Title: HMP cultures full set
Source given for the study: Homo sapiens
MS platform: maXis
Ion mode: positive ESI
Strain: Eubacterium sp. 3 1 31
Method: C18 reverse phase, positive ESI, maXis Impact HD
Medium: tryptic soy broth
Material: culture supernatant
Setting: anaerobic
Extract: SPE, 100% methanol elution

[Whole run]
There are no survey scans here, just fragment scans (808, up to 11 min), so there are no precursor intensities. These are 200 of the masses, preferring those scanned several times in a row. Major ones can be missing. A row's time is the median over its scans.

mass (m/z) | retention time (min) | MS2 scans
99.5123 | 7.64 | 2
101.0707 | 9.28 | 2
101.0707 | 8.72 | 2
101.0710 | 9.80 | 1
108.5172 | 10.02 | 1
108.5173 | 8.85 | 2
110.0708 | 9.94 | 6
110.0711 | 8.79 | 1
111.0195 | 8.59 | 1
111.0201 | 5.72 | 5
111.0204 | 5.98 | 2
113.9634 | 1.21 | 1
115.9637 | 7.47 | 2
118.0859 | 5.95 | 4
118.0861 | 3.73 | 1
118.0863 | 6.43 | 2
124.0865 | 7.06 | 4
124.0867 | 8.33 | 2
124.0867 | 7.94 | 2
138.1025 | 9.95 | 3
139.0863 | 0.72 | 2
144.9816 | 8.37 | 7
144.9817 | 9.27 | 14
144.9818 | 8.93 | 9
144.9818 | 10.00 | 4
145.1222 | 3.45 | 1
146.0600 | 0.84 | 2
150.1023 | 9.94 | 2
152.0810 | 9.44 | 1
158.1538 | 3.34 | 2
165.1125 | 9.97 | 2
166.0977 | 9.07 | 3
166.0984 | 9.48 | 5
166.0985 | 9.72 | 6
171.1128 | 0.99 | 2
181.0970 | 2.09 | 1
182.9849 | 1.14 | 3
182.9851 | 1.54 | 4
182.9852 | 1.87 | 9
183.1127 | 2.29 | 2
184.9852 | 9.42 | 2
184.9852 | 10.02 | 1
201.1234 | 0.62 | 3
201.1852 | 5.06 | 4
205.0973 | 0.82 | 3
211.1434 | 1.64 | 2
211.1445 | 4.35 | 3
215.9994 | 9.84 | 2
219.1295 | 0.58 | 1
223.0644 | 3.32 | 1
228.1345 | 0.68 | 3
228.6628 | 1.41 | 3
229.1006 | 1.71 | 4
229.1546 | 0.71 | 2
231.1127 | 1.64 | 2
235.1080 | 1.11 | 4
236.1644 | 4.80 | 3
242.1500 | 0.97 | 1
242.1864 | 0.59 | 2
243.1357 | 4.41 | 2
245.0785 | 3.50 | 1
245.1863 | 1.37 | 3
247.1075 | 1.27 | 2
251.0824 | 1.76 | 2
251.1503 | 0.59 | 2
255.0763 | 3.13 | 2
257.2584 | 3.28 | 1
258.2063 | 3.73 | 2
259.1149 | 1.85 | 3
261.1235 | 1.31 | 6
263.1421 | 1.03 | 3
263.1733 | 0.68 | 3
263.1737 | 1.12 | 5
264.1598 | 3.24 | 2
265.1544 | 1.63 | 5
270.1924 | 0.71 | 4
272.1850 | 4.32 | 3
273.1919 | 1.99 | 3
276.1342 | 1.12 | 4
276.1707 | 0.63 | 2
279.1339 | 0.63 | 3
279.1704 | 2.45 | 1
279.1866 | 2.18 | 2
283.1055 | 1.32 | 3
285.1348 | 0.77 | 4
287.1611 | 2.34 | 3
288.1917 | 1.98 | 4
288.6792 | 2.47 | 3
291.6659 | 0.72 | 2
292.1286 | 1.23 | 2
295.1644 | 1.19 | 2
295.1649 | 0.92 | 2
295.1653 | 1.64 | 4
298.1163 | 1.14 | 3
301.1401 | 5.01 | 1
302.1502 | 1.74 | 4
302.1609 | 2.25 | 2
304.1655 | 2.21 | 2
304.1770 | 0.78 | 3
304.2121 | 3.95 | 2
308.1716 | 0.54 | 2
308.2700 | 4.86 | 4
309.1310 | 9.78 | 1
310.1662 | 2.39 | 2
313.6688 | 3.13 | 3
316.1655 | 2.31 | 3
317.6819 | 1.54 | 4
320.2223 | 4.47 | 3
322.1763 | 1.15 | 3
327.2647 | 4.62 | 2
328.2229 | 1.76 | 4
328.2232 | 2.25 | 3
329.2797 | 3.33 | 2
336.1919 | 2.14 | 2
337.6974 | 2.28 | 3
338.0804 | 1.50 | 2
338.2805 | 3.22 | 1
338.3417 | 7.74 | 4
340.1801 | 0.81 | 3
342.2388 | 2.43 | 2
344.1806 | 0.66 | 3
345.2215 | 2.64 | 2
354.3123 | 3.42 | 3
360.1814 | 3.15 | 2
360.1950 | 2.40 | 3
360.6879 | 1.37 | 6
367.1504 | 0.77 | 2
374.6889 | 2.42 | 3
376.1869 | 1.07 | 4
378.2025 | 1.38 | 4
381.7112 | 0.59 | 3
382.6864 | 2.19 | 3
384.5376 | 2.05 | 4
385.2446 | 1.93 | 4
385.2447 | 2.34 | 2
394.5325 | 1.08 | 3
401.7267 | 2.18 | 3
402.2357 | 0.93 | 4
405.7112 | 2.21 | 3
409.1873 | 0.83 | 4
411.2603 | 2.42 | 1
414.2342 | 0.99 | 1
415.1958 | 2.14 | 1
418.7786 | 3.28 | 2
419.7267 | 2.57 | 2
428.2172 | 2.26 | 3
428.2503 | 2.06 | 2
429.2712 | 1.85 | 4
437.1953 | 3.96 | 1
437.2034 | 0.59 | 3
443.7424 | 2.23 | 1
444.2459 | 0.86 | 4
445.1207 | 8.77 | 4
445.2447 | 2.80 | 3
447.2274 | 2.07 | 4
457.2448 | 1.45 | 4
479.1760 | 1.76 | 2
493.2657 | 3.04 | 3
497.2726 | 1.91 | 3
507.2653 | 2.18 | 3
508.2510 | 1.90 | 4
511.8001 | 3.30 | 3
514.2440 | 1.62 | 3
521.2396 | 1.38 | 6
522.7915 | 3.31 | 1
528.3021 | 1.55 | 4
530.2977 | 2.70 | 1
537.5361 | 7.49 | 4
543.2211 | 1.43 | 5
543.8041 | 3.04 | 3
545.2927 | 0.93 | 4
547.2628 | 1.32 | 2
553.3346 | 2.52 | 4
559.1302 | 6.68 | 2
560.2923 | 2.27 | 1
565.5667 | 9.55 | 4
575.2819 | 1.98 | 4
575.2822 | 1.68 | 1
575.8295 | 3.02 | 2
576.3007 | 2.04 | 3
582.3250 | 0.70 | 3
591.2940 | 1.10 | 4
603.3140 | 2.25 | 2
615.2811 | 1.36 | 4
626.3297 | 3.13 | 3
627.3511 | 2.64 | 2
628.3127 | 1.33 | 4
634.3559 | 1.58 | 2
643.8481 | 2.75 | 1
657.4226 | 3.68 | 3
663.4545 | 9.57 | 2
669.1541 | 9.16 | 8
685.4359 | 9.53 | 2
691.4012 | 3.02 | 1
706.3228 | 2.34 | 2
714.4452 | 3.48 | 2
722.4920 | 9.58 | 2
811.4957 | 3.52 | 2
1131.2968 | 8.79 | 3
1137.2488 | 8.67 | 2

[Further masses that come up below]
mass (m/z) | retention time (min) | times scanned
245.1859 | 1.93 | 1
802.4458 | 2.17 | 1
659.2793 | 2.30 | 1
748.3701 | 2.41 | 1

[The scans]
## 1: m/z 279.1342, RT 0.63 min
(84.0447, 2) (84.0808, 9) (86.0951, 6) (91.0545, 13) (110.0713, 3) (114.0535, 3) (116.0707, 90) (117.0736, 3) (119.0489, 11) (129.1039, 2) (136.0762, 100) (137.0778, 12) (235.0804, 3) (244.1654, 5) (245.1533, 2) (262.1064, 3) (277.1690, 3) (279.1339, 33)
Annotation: Level 3: C14H18N2O4 | [M+H]+ | tyrosyl-proline or isomer | NC(Cc1ccc(O)cc1)C(=O)N1CCCC1C(=O)O.
Peaks:
- 84.0447: C4H6NO+
- 84.0808: C5H10N+
- 86.0951: C5H12N+
- 91.0545: C7H7+
- 114.0535: C5H8NO2+
- 116.0707: C5H10NO2+
- 119.0489: C8H7O+
- 136.0762: C8H10NO+
- 262.1064: C14H16NO4+ (NH3 lost)
- 279.1339: C14H19N2O4+ precursor

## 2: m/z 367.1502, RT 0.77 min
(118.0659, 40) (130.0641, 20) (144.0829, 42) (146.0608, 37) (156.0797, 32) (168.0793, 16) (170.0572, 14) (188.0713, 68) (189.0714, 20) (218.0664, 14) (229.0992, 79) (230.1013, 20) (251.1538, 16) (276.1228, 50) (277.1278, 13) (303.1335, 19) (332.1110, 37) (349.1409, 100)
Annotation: Likely 1-beta-D-Glucopyranosyl-L-tryptophan, NC(Cc1cn(C2OC(CO)C(O)C(O)C2O)c2ccccc12)C(=O)O or a close isomer (C17H22N2O7, [M+H]+).
Peaks:
- 118.0659: C8H8N+
- 130.0641: C9H8N+
- 146.0608: C9H8NO+
- 156.0797: C11H10N+
- 168.0793: C12H10N+
- 170.0572: C8H10O4+•
- 188.0713: C11H10NO2+
- 218.0664: C8H12NO6+
- 276.1228: C15H18NO4+ (C2H5NO3 lost)
- 303.1335: C16H19N2O4+ (CH2O2 + H2O lost)
- 332.1110: C17H18NO6+ (H2O + NH3 lost)
- 349.1409: C17H21N2O6+ (H2O lost)

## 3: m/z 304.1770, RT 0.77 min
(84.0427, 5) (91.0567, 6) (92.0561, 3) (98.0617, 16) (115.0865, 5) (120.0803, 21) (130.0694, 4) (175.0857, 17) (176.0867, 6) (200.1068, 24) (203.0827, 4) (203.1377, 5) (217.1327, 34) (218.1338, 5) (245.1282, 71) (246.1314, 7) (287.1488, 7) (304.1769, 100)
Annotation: Likely N=C(N)NCCCC1NC(=O)C(Cc2ccccc2)NC1=O or a close isomer (C15H21N5O2, [M+H]+). Class: Carboxylic acids and derivatives.
Peaks:
- 115.0865: C5H11N2O+
- 120.0803: C8H10N+
- 175.0857: C10H11N2O+
- 200.1068: C13H14NO+
- 217.1327: C13H17N2O+ (C2H5N3O lost)
- 245.1282: C14H17N2O2+ (CH5N3 lost)
- 287.1488: C15H19N4O2+ (NH3 lost)
- 304.1769: C15H22N5O2+ precursor

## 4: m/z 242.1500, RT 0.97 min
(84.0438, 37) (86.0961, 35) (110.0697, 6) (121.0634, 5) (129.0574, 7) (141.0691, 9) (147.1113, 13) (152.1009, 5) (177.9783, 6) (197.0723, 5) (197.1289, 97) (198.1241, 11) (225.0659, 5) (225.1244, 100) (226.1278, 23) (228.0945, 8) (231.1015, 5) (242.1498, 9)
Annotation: Tentatively CC(C)CC1NC(=O)C(CCC(N)=O)NC1=O or a related isomer (C11H19N3O3, [M+H]+).
Peaks:
- 84.0438: C4H6NO+
- 86.0961: C5H12N+
- 147.1113: C6H15N2O2+ (C5H5NO lost)
- 197.1289: C10H17N2O2+ (CH3NO lost)
- 198.1241: C9H16N3O2+ (C2H4O lost)
- 225.1244: C11H17N2O3+ (NH3 lost)
- 242.1498: C11H20N3O3+ precursor

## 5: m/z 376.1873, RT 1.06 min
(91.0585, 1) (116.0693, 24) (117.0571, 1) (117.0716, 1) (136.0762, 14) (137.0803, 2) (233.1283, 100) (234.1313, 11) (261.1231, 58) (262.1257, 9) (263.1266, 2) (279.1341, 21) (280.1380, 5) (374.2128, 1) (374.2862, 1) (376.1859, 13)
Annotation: Likely Pro-Tyr-Pro, O=C(NC(Cc1ccc(O)cc1)C(=O)N1CCCC1C(=O)O)C1CCCN1 or a close isomer (C19H25N3O5, [M+H]+).
Peaks:
- 116.0693: C5H10NO2+
- 136.0762: C8H10NO+
- 233.1283: C13H17N2O2+
- 261.1231: C14H17N2O3+
- 279.1341: C14H19N2O4+ (C5H7NO lost)
- 376.1859: C19H26N3O5+ precursor

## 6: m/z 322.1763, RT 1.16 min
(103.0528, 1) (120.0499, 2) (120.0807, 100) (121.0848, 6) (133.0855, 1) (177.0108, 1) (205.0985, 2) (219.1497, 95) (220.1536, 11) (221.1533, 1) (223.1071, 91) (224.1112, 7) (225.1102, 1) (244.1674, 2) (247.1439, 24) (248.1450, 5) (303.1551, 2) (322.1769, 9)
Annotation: Likely Val-Phe-Gly, CC(C)C(N)C(=O)NC(Cc1ccccc1)C(=O)NCC(=O)O or a close isomer (C16H23N3O4, [M+H]+).
Peaks:
- 120.0807: C8H10N+
- 219.1497: C13H19N2O+
- 223.1071: C11H15N2O3+ (C5H9NO lost)
- 247.1439: C14H19N2O2+ (C2H5NO2 lost)
- 322.1769: C16H24N3O4+ precursor

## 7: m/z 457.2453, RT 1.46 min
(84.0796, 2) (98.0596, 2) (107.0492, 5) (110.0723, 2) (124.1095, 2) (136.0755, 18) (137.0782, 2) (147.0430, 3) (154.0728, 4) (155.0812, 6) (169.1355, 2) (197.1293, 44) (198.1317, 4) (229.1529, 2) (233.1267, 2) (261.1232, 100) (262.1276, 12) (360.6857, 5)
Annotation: Tentatively Mabetailiamide, CC(C)C1NC(=O)C2CCCN2C(=O)C(Cc2ccc(O)cc2)NC(=O)C2CCCN2C1=O or a related isomer (C24H32N4O5, [M+H]+).
Peaks:
- 107.0492: C7H7O+
- 136.0755: C8H10NO+
- 155.0812: C7H11N2O2+
- 197.1293: C10H17N2O2+
- 261.1232: C14H17N2O3+

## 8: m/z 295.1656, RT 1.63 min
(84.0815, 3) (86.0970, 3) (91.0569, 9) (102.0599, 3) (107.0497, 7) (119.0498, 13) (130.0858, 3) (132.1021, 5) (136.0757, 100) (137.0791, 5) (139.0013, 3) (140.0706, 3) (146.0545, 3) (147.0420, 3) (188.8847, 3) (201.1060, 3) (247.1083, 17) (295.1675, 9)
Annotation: C15H22N2O4, [M+H]+: H-Tyr-Leu-OH or an isomer (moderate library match). CC(C)CC(NC(=O)C(N)Cc1ccc(O)cc1)C(=O)O The isomer H-Tyr-Ile-OH (CCC(C)C(NC(=O)C(N)Cc1ccc(O)cc1)C(=O)O) fits about as well.
Peaks:
- 86.0970: C5H12N+
- 119.0498: C8H7O+
- 130.0858: C6H12NO2+
- 132.1021: C6H14NO2+
- 136.0757: C8H10NO+
- 295.1675: C15H23N2O4+ precursor

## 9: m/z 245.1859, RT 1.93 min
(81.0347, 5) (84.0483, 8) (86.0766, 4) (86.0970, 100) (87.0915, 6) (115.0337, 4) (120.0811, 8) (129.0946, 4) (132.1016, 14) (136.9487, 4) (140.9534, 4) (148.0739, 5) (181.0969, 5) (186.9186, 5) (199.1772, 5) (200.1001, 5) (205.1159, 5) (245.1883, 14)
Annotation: Tentatively Leucylleucine, CC(C)CC(N)C(=O)NC(CC(C)C)C(=O)O or a related isomer (C12H24N2O3, [M+H]+). This scan alone may not settle the call.
Peaks:
- 86.0970: C5H12N+
- 87.0915: C4H11N2+
- 120.0811: C8H10N+
- 132.1016: C6H14NO2+
Chance of each structure for C12H24N2O3 [M+H]+:
- Leucylleucine, CC(C)CC(N)C(=O)NC(CC(C)C)C(=O)O (0.35)
- H-Leu-Ile-OH, CCC(C)C(NC(=O)C(N)CC(C)C)C(=O)O (0.04)
- other (0.61)

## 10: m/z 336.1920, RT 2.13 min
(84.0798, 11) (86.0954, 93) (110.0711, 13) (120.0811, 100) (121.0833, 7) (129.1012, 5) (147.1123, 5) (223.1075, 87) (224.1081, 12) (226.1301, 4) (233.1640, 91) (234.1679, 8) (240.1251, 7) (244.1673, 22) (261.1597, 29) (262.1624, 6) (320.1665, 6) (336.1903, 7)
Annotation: Tentatively Leu-Phe-Gly, CC(C)CC(N)C(=O)NC(Cc1ccccc1)C(=O)NCC(=O)O or a related isomer (C17H25N3O4, [M+H]+).
Peaks:
- 84.0798: C5H10N+
- 86.0954: C5H12N+
- 110.0711: C5H8N3+
- 120.0811: C8H10N+
- 129.1012: C6H13N2O+
- 147.1123: C6H15N2O2+
- 223.1075: C11H15N2O3+
- 233.1640: C14H21N2O+
- 244.1673: C16H22NO+ (CH4N2O3 lost)
- 261.1597: C15H21N2O2+ (C2H5NO2 lost)
- 336.1903: C17H26N3O4+ precursor
Chance of each structure for C17H25N3O4 [M+H]+:
- Leu-Phe-Gly, CC(C)CC(N)C(=O)NC(Cc1ccccc1)C(=O)NCC(=O)O (0.38)
- Ile-Phe-Gly, CCC(C)C(N)C(=O)NC(Cc1ccccc1)C(=O)NCC(=O)O (0.07)
- other (0.55)

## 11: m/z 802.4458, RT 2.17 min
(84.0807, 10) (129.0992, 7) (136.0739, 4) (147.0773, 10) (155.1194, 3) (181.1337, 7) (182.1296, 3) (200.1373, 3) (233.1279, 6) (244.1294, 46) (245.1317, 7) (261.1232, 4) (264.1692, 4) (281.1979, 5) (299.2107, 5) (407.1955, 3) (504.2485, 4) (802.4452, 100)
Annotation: Tentatively CC(NC(=O)C(N)CCCCN)C(=O)NC(C(=O)N1CCCC1C(=O)NC(Cc1ccc(O)cc1)C(=O)N1CCCC1C(=O)NC(CCC(N)=O)C(=O)O)C(C)C or a related isomer (C38H59N9O10, [M+H]+).
Peaks:
- 84.0807: C5H10N+
- 181.1337: C10H17N2O+
- 233.1279: C13H17N2O2+
- 261.1232: C14H17N2O3+
- 299.2107: C19H27N2O+
- 802.4452: C38H60N9O10+ precursor

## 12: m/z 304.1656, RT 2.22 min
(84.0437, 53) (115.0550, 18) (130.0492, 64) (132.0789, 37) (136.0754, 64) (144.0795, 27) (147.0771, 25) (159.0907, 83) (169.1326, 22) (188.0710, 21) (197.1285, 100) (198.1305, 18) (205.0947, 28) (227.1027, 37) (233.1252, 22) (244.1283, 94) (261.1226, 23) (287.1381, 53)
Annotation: Tentatively Val-trp, CC(C)C(N)C(=O)NC(Cc1c[nH]c2ccccc12)C(=O)O or a related isomer (C16H21N3O3, [M+H]+). Class: Carboxylic acids and derivatives.
Peaks:
- 84.0437: C4H6NO+
- 115.0550: C9H7+
- 130.0492: C5H8NO3+
- 136.0754: C8H10NO+
- 144.0795: C10H10N+
- 147.0771: C5H11N2O3+
- 159.0907: C10H11N2+
- 169.1326: C9H17N2O+
- 188.0710: C11H10NO2+
- 197.1285: C10H17N2O2+
- 261.1226: C14H17N2O3+ (C2H5N lost)
- 287.1381: C16H19N2O3+ (NH3 lost)
Chance of each structure for C16H21N3O3 [M+H]+:
- Val-trp, CC(C)C(N)C(=O)NC(Cc1c[nH]c2ccccc12)C(=O)O (0.20)
- tryptophylvaline, CC(C)C(NC(=O)C(N)Cc1c[nH]c2ccccc12)C(=O)O (0.17)
- other (0.63)

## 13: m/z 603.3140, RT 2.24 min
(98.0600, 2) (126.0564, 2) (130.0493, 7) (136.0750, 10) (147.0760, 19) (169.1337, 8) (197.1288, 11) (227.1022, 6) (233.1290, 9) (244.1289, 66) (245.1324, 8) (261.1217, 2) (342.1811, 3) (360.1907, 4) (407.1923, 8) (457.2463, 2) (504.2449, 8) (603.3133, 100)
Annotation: Likely CC(C)C(N)C(=O)N1CCCC1C(=O)NC(Cc1ccc(O)cc1)C(=O)N1CCCC1C(=O)NC(CCC(N)=O)C(=O)O or a close isomer (C29H42N6O8, [M+H]+).
Peaks:
- 130.0493: C5H8NO3+
- 136.0750: C8H10NO+
- 147.0760: C5H11N2O3+
- 169.1337: C9H17N2O+
- 197.1288: C10H17N2O2+
- 233.1290: C13H17N2O2+
- 244.1289: C10H18N3O4+
- 342.1811: C19H24N3O3+
- 360.1907: C19H26N3O4+
- 504.2449: C24H34N5O7+ (C5H9NO lost)
- 603.3133: C29H43N6O8+ precursor

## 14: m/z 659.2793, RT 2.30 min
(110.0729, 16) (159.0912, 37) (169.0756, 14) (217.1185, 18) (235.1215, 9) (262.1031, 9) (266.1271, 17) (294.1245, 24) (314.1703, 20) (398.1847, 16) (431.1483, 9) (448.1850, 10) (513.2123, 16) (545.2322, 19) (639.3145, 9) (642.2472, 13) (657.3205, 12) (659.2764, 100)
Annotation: Tentatively NC(=O)CCC(NC(=O)C(CC(=O)O)NC(=O)C(Cc1c[nH]c2ccccc12)NC(=O)C1CCCN1C(=O)C(N)CC(N)=O)C(=O)O or a related isomer (C29H38N8O10, [M+H]+).
Peaks:
- 159.0912: C10H11N2+
- 169.0756: C11H9N2+
- 235.1215: C16H15N2+
- 266.1271: C16H16N3O+
- 642.2472: C29H36N7O10+ (NH3 lost)
- 659.2764: C29H39N8O10+ precursor

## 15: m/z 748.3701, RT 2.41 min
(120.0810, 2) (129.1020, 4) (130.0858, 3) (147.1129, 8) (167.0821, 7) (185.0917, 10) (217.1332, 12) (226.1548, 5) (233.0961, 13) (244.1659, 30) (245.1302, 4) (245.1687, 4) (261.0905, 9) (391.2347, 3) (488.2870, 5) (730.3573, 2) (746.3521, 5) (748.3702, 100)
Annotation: Likely CSCCC(NC(=O)C(N)CCC(=O)O)C(=O)N1CCCC1C(=O)NC(Cc1ccccc1)C(=O)N1CCCC1C(=O)NC(CCCCN)C(=O)O or a close isomer (C35H53N7O9S, [M+H]+).
Peaks:
- 120.0810: C8H10N+
- 129.1020: C6H13N2O+
- 130.0858: C6H12NO2+
- 147.1129: C6H15N2O2+
- 167.0821: C8H11N2O2+
- 185.0917: C8H13N2O3+
- 217.1332: C13H17N2O+
- 226.1548: C11H20N3O2+
- 244.1659: C11H22N3O3+
- 730.3573: C35H52N7O8S+ (H2O lost)
- 748.3702: C35H54N7O9S+ precursor

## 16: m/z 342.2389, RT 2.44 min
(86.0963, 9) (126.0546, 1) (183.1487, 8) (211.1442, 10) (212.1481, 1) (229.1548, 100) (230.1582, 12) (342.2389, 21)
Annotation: C17H31N3O4, seen as [M+H]+. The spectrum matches diprotin A, CCC(C)C(N)C(=O)N1CCCC1C(=O)NC(C(=O)O)C(C)CC (MSI level 2). A positional isomer or stereoisomer could give the same spectrum.
Peaks:
- 86.0963: C5H12N+
- 126.0546: C6H8NO2+
- 183.1487: C10H19N2O+
- 211.1442: C11H19N2O2+
- 229.1548: C11H21N2O3+
- 342.2389: C17H32N3O4+ precursor

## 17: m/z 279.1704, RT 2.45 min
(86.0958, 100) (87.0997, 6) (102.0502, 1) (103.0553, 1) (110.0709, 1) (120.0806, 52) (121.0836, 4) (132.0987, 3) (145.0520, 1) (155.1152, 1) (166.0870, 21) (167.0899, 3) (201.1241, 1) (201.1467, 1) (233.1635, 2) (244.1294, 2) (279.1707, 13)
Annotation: Tentatively H-Leu-Phe-OH, CC(C)CC(N)C(=O)NC(Cc1ccccc1)C(=O)O or a related isomer (C15H22N2O3, [M+H]+). Class: Carboxylic acids and derivatives.
Peaks:
- 86.0958: C5H12N+
- 120.0806: C8H10N+
- 166.0870: C9H12NO2+
- 279.1707: C15H23N2O3+ precursor

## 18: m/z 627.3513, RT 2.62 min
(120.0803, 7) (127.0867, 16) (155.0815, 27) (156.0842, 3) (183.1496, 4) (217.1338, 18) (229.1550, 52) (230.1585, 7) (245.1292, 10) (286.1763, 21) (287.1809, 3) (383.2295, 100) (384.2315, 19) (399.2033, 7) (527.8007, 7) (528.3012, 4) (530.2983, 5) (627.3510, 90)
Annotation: Likely Isoleucine, L-prolyl-phenylalanyl-prolylglycyl-prolyl-, CCC(C)C(NC(=O)C1CCCN1C(=O)CNC(=O)C1CCCN1C(=O)C(Cc1ccccc1)NC(=O)C1CCCN1)C(=O)O or a close isomer (C32H46N6O7, [M+H]+).
Peaks:
- 120.0803: C8H10N+
- 127.0867: C6H11N2O+
- 155.0815: C7H11N2O2+
- 183.1496: C10H19N2O+
- 217.1338: C13H17N2O+
- 229.1550: C11H21N2O3+
- 245.1292: C14H17N2O2+
- 286.1763: C13H24N3O4+
- 399.2033: C21H27N4O4+
- 627.3510: C32H47N6O7+ precursor

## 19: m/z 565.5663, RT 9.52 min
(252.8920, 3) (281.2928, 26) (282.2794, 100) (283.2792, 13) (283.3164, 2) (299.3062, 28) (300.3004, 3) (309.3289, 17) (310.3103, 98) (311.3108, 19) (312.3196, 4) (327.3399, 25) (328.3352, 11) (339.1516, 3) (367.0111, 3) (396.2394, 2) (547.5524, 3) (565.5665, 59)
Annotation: Likely N-[2-(hexadecanoylamino)ethyl]octadecanamide, CCCCCCCCCCCCCCCCCC(=O)NCCNC(=O)CCCCCCCCCCCCCCC or a close isomer (C36H72N2O2, [M+H]+). This scan alone may not settle the call.
Peaks:
- 281.2928: C18H37N2+
- 282.2794: C18H36NO+
- 299.3062: C18H39N2O+
- 310.3103: C20H40NO+
- 565.5665: C36H73N2O2+ precursor

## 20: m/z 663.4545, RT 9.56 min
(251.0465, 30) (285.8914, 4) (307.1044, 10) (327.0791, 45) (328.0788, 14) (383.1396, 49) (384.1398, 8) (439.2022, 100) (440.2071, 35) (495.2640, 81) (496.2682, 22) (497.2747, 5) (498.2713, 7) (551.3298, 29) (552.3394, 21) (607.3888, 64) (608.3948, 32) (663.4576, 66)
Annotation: Formula C42H63O4P, ion [M+H]+. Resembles Tris(2,4-di-tert-butylphenyl)phosphate (c1(C(C)(C)C)ccc(OP(=O)(Oc2ccc(C(C)(C)C)cc2C(C)(C)C)Oc2ccc(C(C)(C)C)cc2C(C)(C)C)c(C(C)(C)C)c1) but not peak for peak; possibly an isomer.
Peaks:
- 383.1396: C22H24O4P+
- 439.2022: C26H32O4P+
- 495.2640: C30H40O4P+
- 551.3298: C34H48O4P+
- 607.3888: C38H56O4P+ (C4H8 lost)
- 663.4576: C42H64O4P+ precursor

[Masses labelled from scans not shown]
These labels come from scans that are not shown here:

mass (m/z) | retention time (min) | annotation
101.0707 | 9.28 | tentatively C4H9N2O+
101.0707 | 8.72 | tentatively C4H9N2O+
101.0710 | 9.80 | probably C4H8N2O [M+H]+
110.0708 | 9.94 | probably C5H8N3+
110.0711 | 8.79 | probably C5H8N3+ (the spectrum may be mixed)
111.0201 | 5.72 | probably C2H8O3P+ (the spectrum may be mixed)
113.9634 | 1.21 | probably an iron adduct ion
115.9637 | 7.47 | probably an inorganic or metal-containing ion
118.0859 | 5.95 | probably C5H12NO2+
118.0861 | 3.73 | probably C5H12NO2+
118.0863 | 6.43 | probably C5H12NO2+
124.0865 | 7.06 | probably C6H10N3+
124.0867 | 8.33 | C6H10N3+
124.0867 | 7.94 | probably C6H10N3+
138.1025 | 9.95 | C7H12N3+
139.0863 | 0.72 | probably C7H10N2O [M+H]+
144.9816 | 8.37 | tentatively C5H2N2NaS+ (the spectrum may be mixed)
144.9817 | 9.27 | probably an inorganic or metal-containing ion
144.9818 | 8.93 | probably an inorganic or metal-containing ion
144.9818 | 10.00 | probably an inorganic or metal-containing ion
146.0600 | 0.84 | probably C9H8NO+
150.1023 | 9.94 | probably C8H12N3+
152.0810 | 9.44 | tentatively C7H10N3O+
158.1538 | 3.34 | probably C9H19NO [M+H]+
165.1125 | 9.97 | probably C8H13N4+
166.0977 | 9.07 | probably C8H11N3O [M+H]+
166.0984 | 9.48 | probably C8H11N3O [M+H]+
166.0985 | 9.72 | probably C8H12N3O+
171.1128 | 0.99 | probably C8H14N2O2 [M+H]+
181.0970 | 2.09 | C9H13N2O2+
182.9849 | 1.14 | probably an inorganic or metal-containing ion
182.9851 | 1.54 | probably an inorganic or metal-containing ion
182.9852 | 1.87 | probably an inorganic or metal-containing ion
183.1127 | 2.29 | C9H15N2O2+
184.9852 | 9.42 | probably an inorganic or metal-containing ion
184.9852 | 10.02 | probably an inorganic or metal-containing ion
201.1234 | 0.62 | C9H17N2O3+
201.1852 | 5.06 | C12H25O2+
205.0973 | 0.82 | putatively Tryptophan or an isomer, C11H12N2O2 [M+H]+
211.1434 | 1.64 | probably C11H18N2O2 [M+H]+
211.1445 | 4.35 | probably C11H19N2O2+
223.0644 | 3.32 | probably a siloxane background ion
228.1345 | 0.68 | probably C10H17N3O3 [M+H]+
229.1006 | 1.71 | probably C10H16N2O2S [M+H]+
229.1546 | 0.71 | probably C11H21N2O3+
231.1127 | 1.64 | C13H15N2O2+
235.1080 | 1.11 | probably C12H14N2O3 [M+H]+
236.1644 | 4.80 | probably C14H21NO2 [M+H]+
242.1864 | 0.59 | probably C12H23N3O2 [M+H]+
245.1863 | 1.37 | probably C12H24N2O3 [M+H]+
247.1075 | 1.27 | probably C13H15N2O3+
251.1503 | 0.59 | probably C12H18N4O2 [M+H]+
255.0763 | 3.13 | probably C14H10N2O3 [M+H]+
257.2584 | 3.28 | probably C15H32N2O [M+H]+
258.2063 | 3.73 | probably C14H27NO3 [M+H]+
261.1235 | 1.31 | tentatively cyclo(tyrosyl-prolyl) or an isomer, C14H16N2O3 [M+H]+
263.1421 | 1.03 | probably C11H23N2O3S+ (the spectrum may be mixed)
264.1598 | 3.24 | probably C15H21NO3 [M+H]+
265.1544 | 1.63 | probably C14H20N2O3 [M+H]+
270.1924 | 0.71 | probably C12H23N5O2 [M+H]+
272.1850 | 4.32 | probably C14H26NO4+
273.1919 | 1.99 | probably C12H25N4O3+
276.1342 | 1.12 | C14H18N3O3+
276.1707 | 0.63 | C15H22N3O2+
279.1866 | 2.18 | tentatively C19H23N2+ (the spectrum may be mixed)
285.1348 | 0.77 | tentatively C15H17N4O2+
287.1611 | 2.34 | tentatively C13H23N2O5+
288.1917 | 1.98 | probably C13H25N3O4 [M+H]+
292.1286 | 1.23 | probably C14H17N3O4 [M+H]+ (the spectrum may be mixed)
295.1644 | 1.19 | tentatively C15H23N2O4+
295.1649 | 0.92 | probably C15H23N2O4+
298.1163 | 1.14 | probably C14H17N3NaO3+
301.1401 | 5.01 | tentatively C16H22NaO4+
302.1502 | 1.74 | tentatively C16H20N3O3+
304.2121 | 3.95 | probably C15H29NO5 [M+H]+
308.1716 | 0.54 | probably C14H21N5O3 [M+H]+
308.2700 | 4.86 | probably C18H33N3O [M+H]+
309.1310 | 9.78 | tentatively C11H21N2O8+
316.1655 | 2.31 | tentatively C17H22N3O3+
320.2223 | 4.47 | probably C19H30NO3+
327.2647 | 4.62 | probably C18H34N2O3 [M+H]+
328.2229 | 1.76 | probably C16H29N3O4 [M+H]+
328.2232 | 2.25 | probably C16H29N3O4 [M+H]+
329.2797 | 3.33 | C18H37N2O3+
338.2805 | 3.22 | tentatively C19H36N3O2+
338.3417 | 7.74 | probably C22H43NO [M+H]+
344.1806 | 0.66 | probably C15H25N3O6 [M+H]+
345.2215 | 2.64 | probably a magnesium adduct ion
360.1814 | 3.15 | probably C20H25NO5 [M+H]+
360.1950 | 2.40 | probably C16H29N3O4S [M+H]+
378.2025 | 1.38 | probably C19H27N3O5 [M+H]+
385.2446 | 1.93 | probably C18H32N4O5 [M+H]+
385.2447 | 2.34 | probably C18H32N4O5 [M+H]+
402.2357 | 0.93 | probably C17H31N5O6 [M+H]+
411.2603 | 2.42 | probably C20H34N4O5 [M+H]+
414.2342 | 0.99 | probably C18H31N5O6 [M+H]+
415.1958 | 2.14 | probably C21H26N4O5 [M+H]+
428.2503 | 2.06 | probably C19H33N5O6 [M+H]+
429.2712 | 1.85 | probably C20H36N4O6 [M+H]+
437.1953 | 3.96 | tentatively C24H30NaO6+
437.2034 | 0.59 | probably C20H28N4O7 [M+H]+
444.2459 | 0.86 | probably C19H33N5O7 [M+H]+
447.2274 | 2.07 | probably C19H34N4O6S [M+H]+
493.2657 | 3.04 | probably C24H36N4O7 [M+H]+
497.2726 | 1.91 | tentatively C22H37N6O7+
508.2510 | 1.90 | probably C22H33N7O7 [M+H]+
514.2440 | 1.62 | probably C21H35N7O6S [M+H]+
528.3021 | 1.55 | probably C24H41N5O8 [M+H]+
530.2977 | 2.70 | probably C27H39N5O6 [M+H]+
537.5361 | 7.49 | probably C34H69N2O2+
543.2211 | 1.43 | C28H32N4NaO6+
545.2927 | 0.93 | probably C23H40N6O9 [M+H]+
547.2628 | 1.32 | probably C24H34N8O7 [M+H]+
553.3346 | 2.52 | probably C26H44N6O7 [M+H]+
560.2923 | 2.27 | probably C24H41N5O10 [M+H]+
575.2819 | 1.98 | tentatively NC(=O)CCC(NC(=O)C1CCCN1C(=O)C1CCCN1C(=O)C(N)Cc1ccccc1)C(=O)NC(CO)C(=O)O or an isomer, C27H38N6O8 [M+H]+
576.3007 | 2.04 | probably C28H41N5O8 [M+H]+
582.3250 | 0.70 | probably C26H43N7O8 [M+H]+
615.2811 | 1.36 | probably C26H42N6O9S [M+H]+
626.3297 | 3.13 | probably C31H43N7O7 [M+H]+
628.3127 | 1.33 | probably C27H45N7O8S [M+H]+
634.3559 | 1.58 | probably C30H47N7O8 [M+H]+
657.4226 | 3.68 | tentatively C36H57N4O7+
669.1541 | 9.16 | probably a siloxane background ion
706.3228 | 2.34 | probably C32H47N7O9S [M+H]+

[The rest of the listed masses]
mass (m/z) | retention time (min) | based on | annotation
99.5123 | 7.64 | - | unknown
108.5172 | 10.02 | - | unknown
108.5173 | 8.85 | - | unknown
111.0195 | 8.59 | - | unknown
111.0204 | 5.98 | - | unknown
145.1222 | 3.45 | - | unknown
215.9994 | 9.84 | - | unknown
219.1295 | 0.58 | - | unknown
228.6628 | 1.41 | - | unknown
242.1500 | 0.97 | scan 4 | tentatively CC(C)CC1NC(=O)C(CCC(N)=O)NC1=O or an isomer, C11H19N3O3 [M+H]+
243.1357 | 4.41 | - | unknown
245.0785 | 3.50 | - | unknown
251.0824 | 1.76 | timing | probably [M+Na]+ of the molecule that gives 229.1006 (C10H16N2O2S)
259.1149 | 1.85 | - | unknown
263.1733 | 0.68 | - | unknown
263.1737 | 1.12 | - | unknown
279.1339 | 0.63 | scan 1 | tentatively tyrosyl-proline or an isomer, C14H18N2O4 [M+H]+
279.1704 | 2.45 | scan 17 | tentatively H-Leu-Phe-OH or an isomer, C15H22N2O3 [M+H]+
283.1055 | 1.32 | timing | probably [M+Na]+ of the molecule that gives 261.1235 (tentatively cyclo(tyrosyl-prolyl) or an isomer)
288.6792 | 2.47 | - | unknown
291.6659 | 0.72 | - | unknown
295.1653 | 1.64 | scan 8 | tentatively H-Tyr-Leu-OH or an isomer, C15H22N2O4 [M+H]+
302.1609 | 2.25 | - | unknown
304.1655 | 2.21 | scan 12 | tentatively Val-trp or an isomer, C16H21N3O3 [M+H]+
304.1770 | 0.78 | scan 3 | likely N=C(N)NCCCC1NC(=O)C(Cc2ccccc2)NC1=O or an isomer, C15H21N5O2 [M+H]+
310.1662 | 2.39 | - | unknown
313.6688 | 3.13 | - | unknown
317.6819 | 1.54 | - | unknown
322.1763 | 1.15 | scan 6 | likely Val-Phe-Gly or an isomer, C16H23N3O4 [M+H]+
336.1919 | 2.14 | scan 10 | tentatively Leu-Phe-Gly or an isomer, C17H25N3O4 [M+H]+
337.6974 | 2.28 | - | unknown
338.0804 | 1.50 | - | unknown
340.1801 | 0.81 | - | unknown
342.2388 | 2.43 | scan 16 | putatively diprotin A or an isomer, C17H31N3O4 [M+H]+
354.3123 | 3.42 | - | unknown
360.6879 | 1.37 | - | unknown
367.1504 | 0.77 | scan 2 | likely 1-beta-D-Glucopyranosyl-L-tryptophan or an isomer, C17H22N2O7 [M+H]+
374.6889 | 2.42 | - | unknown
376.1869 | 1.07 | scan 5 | likely Pro-Tyr-Pro or an isomer, C19H25N3O5 [M+H]+
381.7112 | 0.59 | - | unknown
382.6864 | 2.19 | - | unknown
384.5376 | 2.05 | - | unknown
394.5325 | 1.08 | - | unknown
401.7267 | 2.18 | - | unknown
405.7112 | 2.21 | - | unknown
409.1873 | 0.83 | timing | probably [2M+H]+ of the molecule that gives 205.0973 (putatively Tryptophan or an isomer)
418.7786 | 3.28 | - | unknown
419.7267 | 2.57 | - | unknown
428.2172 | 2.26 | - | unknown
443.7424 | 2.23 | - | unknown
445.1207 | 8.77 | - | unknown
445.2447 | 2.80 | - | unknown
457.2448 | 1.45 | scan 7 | tentatively Mabetailiamide or an isomer, C24H32N4O5 [M+H]+
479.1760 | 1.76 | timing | probably [2M+Na]+ of the molecule that gives 229.1006 (C10H16N2O2S)
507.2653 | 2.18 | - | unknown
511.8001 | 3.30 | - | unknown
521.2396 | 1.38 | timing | probably [2M+H]+ of the molecule that gives 261.1235 (tentatively cyclo(tyrosyl-prolyl) or an isomer)
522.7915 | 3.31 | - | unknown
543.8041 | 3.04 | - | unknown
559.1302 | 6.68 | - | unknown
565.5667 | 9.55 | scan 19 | likely N-[2-(hexadecanoylamino)ethyl]octadecanamide or an isomer, C36H72N2O2 [M+H]+, usually a lab contaminant
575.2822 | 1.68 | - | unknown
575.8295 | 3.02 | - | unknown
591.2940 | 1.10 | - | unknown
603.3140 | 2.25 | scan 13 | likely CC(C)C(N)C(=O)N1CCCC1C(=O)NC(Cc1ccc(O)cc1)C(=O)N1CCCC1C(=O)NC(CCC(N)=O)C(=O)O or an isomer, C29H42N6O8 [M+H]+
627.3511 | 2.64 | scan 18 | likely Isoleucine, L-prolyl-phenylalanyl-prolylglycyl-prolyl- or an isomer, C32H46N6O7 [M+H]+
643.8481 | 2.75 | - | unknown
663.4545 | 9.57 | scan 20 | tentatively Tris(2,4-di-tert-butylphenyl)phosphate or an isomer, C42H63O4P [M+H]+, usually a lab contaminant
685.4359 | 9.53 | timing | probably [M+Na]+ of the molecule that gives 663.4545 (tentatively Tris(2,4-di-tert-butylphenyl)phosphate or an isomer), usually a lab contaminant
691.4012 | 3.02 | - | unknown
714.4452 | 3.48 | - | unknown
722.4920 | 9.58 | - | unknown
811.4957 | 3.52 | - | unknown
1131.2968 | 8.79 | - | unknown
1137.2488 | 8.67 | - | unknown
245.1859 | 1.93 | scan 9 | tentatively Leucylleucine or an isomer, C12H24N2O3 [M+H]+
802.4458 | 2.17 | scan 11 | tentatively CC(NC(=O)C(N)CCCCN)C(=O)NC(C(=O)N1CCCC1C(=O)NC(Cc1ccc(O)cc1)C(=O)N1CCCC1C(=O)NC(CCC(N)=O)C(=O)O)C(C)C or an isomer, C38H59N9O10 [M+H]+
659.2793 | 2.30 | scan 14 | tentatively NC(=O)CCC(NC(=O)C(CC(=O)O)NC(=O)C(Cc1c[nH]c2ccccc12)NC(=O)C1CCCN1C(=O)C(N)CC(N)=O)C(=O)O or an isomer, C29H38N8O10 [M+H]+
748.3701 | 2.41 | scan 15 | likely CSCCC(NC(=O)C(N)CCC(=O)O)C(=O)N1CCCC1C(=O)NC(Cc1ccccc1)C(=O)N1CCCC1C(=O)NC(CCCCN)C(=O)O or an isomer, C35H53N7O9S [M+H]+

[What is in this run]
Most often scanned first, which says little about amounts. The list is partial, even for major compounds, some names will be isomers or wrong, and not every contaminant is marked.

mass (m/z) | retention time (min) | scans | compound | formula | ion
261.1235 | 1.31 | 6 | tentatively cyclo(tyrosyl-prolyl) or an isomer | C14H16N2O3 | [M+H]+
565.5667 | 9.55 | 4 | likely N-[2-(hexadecanoylamino)ethyl]octadecanamide or an isomer, usually a lab contaminant | C36H72N2O2 | [M+H]+
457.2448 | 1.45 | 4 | tentatively Mabetailiamide or an isomer | C24H32N4O5 | [M+H]+
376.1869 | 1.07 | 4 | likely Pro-Tyr-Pro or an isomer | C19H25N3O5 | [M+H]+
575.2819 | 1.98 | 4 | tentatively NC(=O)CCC(NC(=O)C1CCCN1C(=O)C1CCCN1C(=O)C(N)Cc1ccccc1)C(=O)NC(CO)C(=O)O or an isomer | C27H38N6O8 | [M+H]+
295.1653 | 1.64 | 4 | tentatively H-Tyr-Leu-OH or an isomer | C15H22N2O4 | [M+H]+
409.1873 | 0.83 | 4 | putatively Tryptophan or an isomer | C11H12N2O2 | probably [2M+H]+
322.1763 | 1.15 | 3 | likely Val-Phe-Gly or an isomer | C16H23N3O4 | [M+H]+
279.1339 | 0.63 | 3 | tentatively tyrosyl-proline or an isomer | C14H18N2O4 | [M+H]+
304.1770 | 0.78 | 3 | likely N=C(N)NCCCC1NC(=O)C(Cc2ccccc2)NC1=O or an isomer | C15H21N5O2 | [M+H]+
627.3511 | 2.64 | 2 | likely Isoleucine, L-prolyl-phenylalanyl-prolylglycyl-prolyl- or an isomer | C32H46N6O7 | [M+H]+
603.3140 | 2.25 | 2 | likely CC(C)C(N)C(=O)N1CCCC1C(=O)NC(Cc1ccc(O)cc1)C(=O)N1CCCC1C(=O)NC(CCC(N)=O)C(=O)O or an isomer | C29H42N6O8 | [M+H]+
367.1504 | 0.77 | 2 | likely 1-beta-D-Glucopyranosyl-L-tryptophan or an isomer | C17H22N2O7 | [M+H]+
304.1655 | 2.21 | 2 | tentatively Val-trp or an isomer | C16H21N3O3 | [M+H]+
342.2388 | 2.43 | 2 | putatively diprotin A or an isomer | C17H31N3O4 | [M+H]+
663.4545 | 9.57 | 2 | tentatively Tris(2,4-di-tert-butylphenyl)phosphate or an isomer, usually a lab contaminant | C42H63O4P | [M+H]+
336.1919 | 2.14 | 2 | tentatively Leu-Phe-Gly or an isomer | C17H25N3O4 | [M+H]+
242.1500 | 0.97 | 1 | tentatively CC(C)CC1NC(=O)C(CCC(N)=O)NC1=O or an isomer | C11H19N3O3 | [M+H]+
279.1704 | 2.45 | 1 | tentatively H-Leu-Phe-OH or an isomer | C15H22N2O3 | [M+H]+
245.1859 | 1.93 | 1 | tentatively Leucylleucine or an isomer | C12H24N2O3 | [M+H]+
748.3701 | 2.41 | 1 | likely CSCCC(NC(=O)C(N)CCC(=O)O)C(=O)N1CCCC1C(=O)NC(Cc1ccccc1)C(=O)N1CCCC1C(=O)NC(CCCCN)C(=O)O or an isomer | C35H53N7O9S | [M+H]+
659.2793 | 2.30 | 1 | tentatively NC(=O)CCC(NC(=O)C(CC(=O)O)NC(=O)C(Cc1c[nH]c2ccccc12)NC(=O)C1CCCN1C(=O)C(N)CC(N)=O)C(=O)O or an isomer | C29H38N8O10 | [M+H]+
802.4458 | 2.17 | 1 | tentatively CC(NC(=O)C(N)CCCCN)C(=O)NC(C(=O)N1CCCC1C(=O)NC(Cc1ccc(O)cc1)C(=O)N1CCCC1C(=O)NC(CCC(N)=O)C(=O)O)C(C)C or an isomer | C38H59N9O10 | [M+H]+